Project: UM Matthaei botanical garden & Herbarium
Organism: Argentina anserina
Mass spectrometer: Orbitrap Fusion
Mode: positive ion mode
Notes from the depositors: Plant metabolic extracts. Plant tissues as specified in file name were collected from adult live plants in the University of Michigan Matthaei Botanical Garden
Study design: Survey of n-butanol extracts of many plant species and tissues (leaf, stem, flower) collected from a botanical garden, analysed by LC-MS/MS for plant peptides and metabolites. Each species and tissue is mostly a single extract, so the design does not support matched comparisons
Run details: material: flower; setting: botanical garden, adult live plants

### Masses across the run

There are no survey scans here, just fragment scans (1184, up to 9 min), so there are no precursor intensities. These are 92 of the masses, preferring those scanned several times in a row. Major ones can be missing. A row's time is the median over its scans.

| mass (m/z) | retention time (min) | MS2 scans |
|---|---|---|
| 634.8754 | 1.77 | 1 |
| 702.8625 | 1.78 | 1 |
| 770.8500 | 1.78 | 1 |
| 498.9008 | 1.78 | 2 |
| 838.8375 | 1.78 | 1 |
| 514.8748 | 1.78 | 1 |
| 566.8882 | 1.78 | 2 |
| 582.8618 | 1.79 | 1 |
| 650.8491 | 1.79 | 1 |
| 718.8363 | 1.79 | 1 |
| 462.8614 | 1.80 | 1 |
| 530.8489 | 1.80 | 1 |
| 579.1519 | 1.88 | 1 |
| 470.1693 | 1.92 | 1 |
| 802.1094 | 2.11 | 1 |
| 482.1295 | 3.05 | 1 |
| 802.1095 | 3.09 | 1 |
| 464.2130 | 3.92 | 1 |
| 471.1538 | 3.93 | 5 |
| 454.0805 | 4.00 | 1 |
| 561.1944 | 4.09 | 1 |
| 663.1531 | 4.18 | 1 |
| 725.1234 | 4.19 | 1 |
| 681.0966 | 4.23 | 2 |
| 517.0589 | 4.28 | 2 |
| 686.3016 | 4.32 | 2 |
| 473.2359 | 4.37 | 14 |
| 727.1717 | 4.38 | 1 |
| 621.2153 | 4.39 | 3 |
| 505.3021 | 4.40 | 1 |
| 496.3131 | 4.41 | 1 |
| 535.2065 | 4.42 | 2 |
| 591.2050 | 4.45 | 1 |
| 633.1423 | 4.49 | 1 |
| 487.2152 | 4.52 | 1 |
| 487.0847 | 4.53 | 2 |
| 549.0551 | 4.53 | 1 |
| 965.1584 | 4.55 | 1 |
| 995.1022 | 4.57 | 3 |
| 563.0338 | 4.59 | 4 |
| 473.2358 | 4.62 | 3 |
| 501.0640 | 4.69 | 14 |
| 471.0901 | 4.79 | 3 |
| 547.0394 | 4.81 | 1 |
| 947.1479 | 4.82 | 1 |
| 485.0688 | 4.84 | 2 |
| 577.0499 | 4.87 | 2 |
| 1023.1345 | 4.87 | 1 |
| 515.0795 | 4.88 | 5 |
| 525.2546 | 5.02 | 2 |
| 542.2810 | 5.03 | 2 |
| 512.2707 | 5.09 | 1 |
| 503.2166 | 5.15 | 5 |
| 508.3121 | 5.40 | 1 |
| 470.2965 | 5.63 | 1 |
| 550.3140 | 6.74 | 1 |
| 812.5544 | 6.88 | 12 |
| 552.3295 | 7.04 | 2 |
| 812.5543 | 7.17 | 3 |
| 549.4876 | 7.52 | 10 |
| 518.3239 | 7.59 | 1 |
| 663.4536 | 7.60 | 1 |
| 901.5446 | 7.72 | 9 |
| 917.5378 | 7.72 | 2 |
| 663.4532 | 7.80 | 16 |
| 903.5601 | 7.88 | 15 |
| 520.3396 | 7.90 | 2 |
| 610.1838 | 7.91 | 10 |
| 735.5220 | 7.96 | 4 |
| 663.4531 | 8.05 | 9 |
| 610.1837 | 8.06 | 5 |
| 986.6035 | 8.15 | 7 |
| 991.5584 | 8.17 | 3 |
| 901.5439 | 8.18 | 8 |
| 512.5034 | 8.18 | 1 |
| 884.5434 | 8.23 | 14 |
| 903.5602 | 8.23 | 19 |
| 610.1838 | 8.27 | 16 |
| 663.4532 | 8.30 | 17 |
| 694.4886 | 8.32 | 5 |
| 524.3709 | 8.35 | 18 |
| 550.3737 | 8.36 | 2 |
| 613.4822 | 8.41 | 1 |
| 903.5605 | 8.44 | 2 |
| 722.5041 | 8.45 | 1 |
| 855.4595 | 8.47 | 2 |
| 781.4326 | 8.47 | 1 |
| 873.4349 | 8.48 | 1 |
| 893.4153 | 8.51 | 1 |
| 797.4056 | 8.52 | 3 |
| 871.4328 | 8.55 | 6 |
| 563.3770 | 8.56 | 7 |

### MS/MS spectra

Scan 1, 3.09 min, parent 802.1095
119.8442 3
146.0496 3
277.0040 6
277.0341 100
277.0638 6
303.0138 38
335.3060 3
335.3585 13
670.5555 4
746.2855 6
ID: [M+NH4]+ of C34H24O22; a weak lead is Pedunculagin, O=C1OCC2OC(O)C3OC(=O)c4cc(O)c(O)c(O)c4-c4c(cc(O)c(O)c4O)C(=O)OC3C2OC(=O)c2cc(O)c(O)c(O)c2-c2c1cc(O)c(O)c2O or something close to it.
Possible structures for C34H24O22 [M+NH4]+ (probability): Pedunculagin, O=C1OCC2OC(O)C3OC(=O)c4cc(O)c(O)c(O)c4-c4c(cc(O)c(O)c4O)C(=O)OC3C2OC(=O)c2cc(O)c(O)c(O)c2-c2c1cc(O)c(O)c2O 10% | none of these 90%

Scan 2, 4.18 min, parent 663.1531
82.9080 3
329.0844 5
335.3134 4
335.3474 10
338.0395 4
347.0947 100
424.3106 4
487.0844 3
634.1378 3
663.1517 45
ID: Fragments: 347.0947 C12H20NaO10+, 329.0844 C12H18NaO9+. [M+Na]+ of C28H32O17; a weak lead is Isorhamnetin 3-gentiobioside, COc1cc(-c2oc3cc(O)cc(O)c3c(=O)c2OC2OC(COC3OC(CO)C(O)C(O)C3O)C(O)C(O)C2O)ccc1O or something close to it. Class: Flavonoids.
Possible structures for C28H32O17 [M+Na]+ (probability): Isorhamnetin 3-gentiobioside, COc1cc(-c2oc3cc(O)cc(O)c3c(=O)c2OC2OC(COC3OC(CO)C(O)C(O)C3O)C(O)C(O)C2O)ccc1O 16% | COc1cc(O)c2c(=O)c(OC3OC(COC4OC(CO)C(O)C(O)C4O)C(O)C(O)C3O)c(-c3ccc(O)c(O)c3)oc2c1 13% | none of these 71%

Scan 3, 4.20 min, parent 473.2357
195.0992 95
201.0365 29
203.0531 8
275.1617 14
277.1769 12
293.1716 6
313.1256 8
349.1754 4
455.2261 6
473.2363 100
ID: Assigned product ions: 455.2261 C21H36NaO9+, 313.1256 C13H22NaO7+, 275.1617 C15H24NaO3+, 203.0531 C6H12NaO6+, 195.0992 C9H16NaO3+. Likely formula C21H38O10 ([M+Na]+, ion C21H38NaO10+).

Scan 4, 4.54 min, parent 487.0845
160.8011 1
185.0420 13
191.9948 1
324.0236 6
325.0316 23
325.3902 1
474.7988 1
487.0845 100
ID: Neutral losses: C6H10O5 to 325.0316. Fragments: 325.0316 C15H10NaO7+, 185.0420 C6H10NaO5+. [M+Na]+ of C21H20O12; a weak lead is Hyperoside, O=c1c(OC2OC(CO)C(O)C(O)C2O)c(-c2ccc(O)c(O)c2)oc2cc(O)cc(O)c12 or something close to it.

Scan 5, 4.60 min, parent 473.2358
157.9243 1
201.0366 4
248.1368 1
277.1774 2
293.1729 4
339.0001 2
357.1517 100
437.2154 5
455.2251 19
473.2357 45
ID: Likely formula C21H38O10 ([M+Na]+, ion C21H38NaO10+).

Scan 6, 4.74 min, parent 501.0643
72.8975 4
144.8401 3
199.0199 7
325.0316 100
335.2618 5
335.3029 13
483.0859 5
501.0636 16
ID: Likely formula C21H18O13 ([M+Na]+, ion C21H18NaO13+). Class: Flavonoids.
Possible structures for C21H18O13 [M+Na]+ (probability): Quercetin-3-O-glucuronide, O=C(O)C1OC(Oc2c(-c3ccc(O)c(O)c3)oc3cc(O)cc(O)c3c2=O)C(O)C(O)C1O 13% | O=C(O)C1OC(Oc2cc(O)cc3oc(-c4ccc(O)c(O)c4)c(O)c(=O)c23)C(O)C(O)C1O 3% | Quercetin-4'-glucuronide, O=C(O)C1OC(Oc2ccc(-c3oc4cc(O)cc(O)c4c(=O)c3O)cc2O)C(O)C(O)C1O 3% | none of these 81%

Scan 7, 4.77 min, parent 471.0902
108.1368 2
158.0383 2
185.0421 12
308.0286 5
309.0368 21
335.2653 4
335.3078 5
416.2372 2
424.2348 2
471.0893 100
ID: Likely formula C21H20O11 ([M+Na]+, ion C21H20NaO11+). A better scan would help confirm this.
Possible structures for C21H20O11 [M+Na]+ (probability): Maritimetin-6-O-glucoside, O=C1C(=Cc2ccc(O)c(O)c2)Oc2c1ccc(OC1OC(CO)C(O)C(O)C1O)c2O 10% | Luteolin-4'-O-glucoside, O=c1cc(-c2ccc(OC3OC(CO)C(O)C(O)C3O)c(O)c2)oc2cc(O)cc(O)c12 4% | kaempferol-7-O-hexoside, O=c1c(O)c(-c2ccc(O)cc2)oc2cc(OC3OC(CO)C(O)C(O)C3O)cc(O)c12 4% | Kaempferol-3-O-glucoside, O=c1c(OC2OC(CO)C(O)C(O)C2O)c(-c2ccc(O)cc2)oc2cc(O)cc(O)c12 3% | none of these 79%

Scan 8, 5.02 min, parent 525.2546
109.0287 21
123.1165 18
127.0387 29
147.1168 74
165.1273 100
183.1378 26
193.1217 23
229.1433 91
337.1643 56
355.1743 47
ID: Assigned ions: 229.1433 C12H21O4+, 183.1378 C11H19O2+, 165.1273 C11H17O+, 147.1168 C11H15+, 127.0387 C6H7O3+, 109.0287 C6H5O2+. Likely formula C23H40O13 ([M+H]+, ion C23H41O13+).

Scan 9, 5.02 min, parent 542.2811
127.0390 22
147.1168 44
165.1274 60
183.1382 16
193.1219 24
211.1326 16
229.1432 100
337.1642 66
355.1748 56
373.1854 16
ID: Elutes with scan 8, and together they fit one molecule, C23H40O13, as [M+H]+ there and [M+NH4]+ here. That would make the ion C23H44NO13+.

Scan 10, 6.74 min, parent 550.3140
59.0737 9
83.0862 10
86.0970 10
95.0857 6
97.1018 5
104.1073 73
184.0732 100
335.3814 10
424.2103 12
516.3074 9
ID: Peaks explained: 424.2103 C18H35NO8P+, 184.0732 C5H15NO4P+, 104.1073 C5H14NO+, 95.0857 C7H11+, 86.0970 C5H12N+, 83.0862 C6H11+. Tentatively the lipid LPC 18:3;O2 (C26H48NO9P, [M+H]+).

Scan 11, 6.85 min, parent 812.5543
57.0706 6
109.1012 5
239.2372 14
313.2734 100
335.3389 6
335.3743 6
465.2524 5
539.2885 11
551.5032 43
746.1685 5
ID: Fragment formulas: 551.5032 C35H67O4+, 539.2885 C25H47O10S+, 313.2734 C19H37O3+, 239.2372 C16H31O+. The fragments point to sulfoquinovosyldiacylglycerol: SQDG 16:0_16:0, C41H78O12S, [M+NH4]+.

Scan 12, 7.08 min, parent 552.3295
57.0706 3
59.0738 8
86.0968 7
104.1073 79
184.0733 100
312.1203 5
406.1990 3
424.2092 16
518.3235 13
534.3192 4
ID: Assigned product ions: 534.3192 C26H49NO8P+, 424.2092 C18H35NO8P+, 312.1203 C11H23NO7P+, 184.0733 C5H15NO4P+, 104.1073 C5H14NO+, 86.0968 C5H12N+. Tentatively the lipid LPC 18:2;O2 (C26H50NO9P, [M+H]+).

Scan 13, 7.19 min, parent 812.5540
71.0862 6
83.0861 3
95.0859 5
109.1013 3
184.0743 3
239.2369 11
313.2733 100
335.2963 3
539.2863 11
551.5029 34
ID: Peaks explained: 551.5029 C35H67O4+, 239.2369 C16H31O+, 95.0859 C7H11+, 71.0862 C5H11+. Lipid: SQDG 16:0_16:0 (C41H78O12S, [M+NH4]+).

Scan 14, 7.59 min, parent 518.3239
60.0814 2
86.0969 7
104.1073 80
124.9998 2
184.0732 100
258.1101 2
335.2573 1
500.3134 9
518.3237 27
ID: Assigned ions: 500.3134 C26H47NO6P+, 184.0732 C5H15NO4P+, 104.1073 C5H14NO+. Fragments are those of a lysophosphatidylcholine. Mass fits LPC 18:3, C26H48NO7P, as [M+H]+.

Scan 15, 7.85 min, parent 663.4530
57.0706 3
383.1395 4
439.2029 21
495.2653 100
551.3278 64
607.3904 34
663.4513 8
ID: Assigned ions: 607.3904 C38H56O4P+, 495.2653 C30H40O4P+, 439.2029 C26H32O4P+. C42H63O4P, seen as [M+H]+. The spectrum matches Tris(2,4-di-tert-butylphenyl)phosphate, CC(C)(C)c1ccc(OP(=O)(Oc2ccc(C(C)(C)C)cc2C(C)(C)C)Oc2ccc(C(C)(C)C)cc2C(C)(C)C)c(C(C)(C)C)c1 (MSI level 2).

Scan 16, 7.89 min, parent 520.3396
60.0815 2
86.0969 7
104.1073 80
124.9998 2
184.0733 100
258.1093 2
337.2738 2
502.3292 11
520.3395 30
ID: Fragments: 502.3292 C26H49NO6P+, 184.0733 C5H15NO4P+, 104.1073 C5H14NO+. lysophosphatidylcholine; LPC 18:2; C26H50NO7P; [M+H]+.

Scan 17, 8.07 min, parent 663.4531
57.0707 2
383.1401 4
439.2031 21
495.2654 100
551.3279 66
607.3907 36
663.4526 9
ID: The precursor loses C4H8 (butene) to 607.3907. C42H63O4P, seen as [M+H]+. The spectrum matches Tris(2,4-di-tert-butylphenyl)phosphate, CC(C)(C)c1ccc(OP(=O)(Oc2ccc(C(C)(C)C)cc2C(C)(C)C)Oc2ccc(C(C)(C)C)cc2C(C)(C)C)c(C(C)(C)C)c1 (MSI level 2).

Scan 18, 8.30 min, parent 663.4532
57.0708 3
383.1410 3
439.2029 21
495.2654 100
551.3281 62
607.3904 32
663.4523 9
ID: Assigned product ions: 607.3904 C38H56O4P+, 551.3281 C34H48O4P+, 495.2654 C30H40O4P+, 439.2029 C26H32O4P+. Level 2: Tris(2,4-di-tert-butylphenyl)phosphate | C42H63O4P | [M+H]+ | CC(C)(C)c1ccc(OP(=O)(Oc2ccc(C(C)(C)C)cc2C(C)(C)C)Oc2ccc(C(C)(C)C)cc2C(C)(C)C)c(C(C)(C)C)c1

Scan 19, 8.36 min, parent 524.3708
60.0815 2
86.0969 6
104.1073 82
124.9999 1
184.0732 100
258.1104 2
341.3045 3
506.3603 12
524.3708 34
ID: Assigned product ions: 184.0732 C5H15NO4P+, 104.1073 C5H14NO+. LPC 18:0, C26H54NO7P, [M+H]+; lysophosphatidylcholine by its class-specific fragments.

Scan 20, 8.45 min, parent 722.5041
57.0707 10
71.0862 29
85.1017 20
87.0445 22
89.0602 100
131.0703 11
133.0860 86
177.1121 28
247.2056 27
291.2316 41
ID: Assigned ions: 291.2316 C19H31O2+, 133.0860 C6H13O3+, 89.0602 C4H9O2+, 71.0862 C5H11+. [M+NH4]+ of C37H68O12; a weak lead is CCCCCCCCCc1ccc(OCCOCCOCCOCCOCCOCCOCCOCCOCCOCCOCCO)cc1 or something close to it.
Possible structures for C37H68O12 [M+NH4]+ (probability): CCCCCCCCCc1ccc(OCCOCCOCCOCCOCCOCCOCCOCCOCCOCCOCCO)cc1 37% | CCCCCCC(C)(C)c1ccc(OCCOCCOCCOCCOCCOCCOCCOCCOCCOCCOCCO)cc1 11% | CCC(C)CCC(CC)c1ccc(OCCOCCOCCOCCOCCOCCOCCOCCOCCOCCOCCO)cc1 6% | none of these 46%

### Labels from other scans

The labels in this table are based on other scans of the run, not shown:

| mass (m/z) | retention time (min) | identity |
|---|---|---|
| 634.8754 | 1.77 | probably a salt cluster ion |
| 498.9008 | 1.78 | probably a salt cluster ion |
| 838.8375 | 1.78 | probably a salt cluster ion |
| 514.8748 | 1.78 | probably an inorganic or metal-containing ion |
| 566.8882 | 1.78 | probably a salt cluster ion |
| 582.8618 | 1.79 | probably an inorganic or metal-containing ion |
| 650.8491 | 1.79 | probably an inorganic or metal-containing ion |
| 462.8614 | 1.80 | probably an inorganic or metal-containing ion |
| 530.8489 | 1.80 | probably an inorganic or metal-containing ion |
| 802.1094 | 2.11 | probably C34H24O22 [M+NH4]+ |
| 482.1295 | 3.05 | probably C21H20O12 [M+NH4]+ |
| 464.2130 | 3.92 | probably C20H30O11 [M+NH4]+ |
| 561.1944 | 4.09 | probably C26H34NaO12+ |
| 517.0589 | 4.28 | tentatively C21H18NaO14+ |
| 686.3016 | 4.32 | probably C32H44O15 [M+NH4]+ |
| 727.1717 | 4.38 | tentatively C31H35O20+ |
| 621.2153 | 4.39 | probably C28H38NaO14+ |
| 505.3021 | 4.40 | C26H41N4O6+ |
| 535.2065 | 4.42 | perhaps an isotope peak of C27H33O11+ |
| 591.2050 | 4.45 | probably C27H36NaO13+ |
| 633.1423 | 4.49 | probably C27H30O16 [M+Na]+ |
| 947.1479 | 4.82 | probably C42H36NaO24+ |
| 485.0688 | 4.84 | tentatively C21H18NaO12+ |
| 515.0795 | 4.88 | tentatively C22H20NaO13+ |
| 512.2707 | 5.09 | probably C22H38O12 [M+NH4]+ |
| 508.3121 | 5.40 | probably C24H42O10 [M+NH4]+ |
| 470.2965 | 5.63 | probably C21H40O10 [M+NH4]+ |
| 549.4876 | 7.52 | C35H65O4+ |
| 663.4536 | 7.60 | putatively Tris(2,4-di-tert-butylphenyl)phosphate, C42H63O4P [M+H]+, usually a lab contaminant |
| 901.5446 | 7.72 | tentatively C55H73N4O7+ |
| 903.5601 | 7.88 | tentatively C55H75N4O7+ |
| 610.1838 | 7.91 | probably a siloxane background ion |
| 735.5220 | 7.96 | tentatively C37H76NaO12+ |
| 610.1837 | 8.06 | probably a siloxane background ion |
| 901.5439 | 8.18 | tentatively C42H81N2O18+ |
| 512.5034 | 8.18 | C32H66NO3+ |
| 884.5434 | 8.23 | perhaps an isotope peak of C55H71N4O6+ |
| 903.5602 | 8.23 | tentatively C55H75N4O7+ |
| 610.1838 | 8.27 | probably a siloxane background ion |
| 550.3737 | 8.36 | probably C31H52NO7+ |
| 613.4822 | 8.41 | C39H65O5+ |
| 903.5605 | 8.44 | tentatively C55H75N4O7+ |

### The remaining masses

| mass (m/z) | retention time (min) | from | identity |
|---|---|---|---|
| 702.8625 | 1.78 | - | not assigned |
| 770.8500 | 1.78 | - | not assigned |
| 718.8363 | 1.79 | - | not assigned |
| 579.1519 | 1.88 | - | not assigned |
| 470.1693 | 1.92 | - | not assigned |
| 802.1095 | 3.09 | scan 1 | tentatively Pedunculagin or an isomer, C34H24O22 [M+NH4]+ |
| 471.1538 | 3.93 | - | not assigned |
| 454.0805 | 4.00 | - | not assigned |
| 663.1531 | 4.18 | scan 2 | tentatively Isorhamnetin 3-gentiobioside or an isomer, C28H32O17 [M+Na]+ |
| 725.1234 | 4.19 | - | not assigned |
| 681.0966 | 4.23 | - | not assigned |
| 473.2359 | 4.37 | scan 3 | probably C21H38O10 [M+Na]+ |
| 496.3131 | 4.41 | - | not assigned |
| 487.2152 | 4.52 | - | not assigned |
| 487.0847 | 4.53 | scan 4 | tentatively Hyperoside or an isomer, C21H20O12 [M+Na]+ |
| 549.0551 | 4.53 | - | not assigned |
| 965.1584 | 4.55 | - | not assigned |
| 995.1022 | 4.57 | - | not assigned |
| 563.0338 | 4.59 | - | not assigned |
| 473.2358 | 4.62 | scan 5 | probably C21H38O10 [M+Na]+ |
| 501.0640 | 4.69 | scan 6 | probably C21H18O13 [M+Na]+ |
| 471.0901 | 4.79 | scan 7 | probably C21H20O11 [M+Na]+ |
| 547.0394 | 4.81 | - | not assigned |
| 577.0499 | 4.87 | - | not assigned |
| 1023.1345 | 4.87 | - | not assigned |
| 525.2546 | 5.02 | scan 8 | probably C23H40O13 [M+H]+ |
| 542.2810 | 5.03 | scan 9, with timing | probably [M+NH4]+ of the molecule that gives 525.2546 (C23H40O13) |
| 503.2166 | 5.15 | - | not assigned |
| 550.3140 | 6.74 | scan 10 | tentatively LPC 18:3;O2, C26H48NO9P [M+H]+ |
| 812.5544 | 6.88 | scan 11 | SQDG 16:0_16:0, C41H78O12S [M+NH4]+ |
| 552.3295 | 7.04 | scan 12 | tentatively LPC 18:2;O2, C26H50NO9P [M+H]+ |
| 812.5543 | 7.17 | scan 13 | SQDG 16:0_16:0, C41H78O12S [M+NH4]+ |
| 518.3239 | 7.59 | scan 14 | LPC 18:3, C26H48NO7P [M+H]+ |
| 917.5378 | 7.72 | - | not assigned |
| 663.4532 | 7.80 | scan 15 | putatively Tris(2,4-di-tert-butylphenyl)phosphate, C42H63O4P [M+H]+, usually a lab contaminant |
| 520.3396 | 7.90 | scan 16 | LPC 18:2, C26H50NO7P [M+H]+ |
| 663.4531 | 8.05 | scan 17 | putatively Tris(2,4-di-tert-butylphenyl)phosphate, C42H63O4P [M+H]+, usually a lab contaminant |
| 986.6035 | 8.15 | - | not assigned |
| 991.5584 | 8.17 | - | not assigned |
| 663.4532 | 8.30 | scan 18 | putatively Tris(2,4-di-tert-butylphenyl)phosphate, C42H63O4P [M+H]+, usually a lab contaminant |
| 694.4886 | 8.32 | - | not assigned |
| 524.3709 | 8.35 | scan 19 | LPC 18:0, C26H54NO7P [M+H]+ |
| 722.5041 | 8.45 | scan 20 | tentatively CCCCCCCCCc1ccc(OCCOCCOCCOCCOCCOCCOCCOCCOCCOCCOCCO)cc1 or an isomer, C37H68O12 [M+NH4]+, usually a lab contaminant |
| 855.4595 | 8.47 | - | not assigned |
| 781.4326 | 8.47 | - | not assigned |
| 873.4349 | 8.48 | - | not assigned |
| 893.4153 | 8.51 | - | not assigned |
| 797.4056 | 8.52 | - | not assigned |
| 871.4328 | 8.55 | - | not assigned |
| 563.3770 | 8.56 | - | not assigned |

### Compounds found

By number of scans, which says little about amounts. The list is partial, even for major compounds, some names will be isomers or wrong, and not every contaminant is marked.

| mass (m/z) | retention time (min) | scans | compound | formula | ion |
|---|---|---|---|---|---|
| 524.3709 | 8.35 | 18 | LPC 18:0 | C26H54NO7P | [M+H]+ |
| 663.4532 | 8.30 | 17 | putatively Tris(2,4-di-tert-butylphenyl)phosphate, usually a lab contaminant | C42H63O4P | [M+H]+ |
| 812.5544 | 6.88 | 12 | SQDG 16:0_16:0 | C41H78O12S | [M+NH4]+ |
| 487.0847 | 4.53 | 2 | tentatively Hyperoside or an isomer | C21H20O12 | [M+Na]+ |
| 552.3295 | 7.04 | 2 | tentatively LPC 18:2;O2 | C26H50NO9P | [M+H]+ |
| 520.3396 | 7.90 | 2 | LPC 18:2 | C26H50NO7P | [M+H]+ |
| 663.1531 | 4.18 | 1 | tentatively Isorhamnetin 3-gentiobioside or an isomer | C28H32O17 | [M+Na]+ |
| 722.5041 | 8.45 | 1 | tentatively CCCCCCCCCc1ccc(OCCOCCOCCOCCOCCOCCOCCOCCOCCOCCOCCO)cc1 or an isomer, usually a lab contaminant | C37H68O12 | [M+NH4]+ |
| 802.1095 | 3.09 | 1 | tentatively Pedunculagin or an isomer | C34H24O22 | [M+NH4]+ |
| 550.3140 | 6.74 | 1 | tentatively LPC 18:3;O2 | C26H48NO9P | [M+H]+ |
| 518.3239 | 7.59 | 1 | LPC 18:3 | C26H48NO7P | [M+H]+ |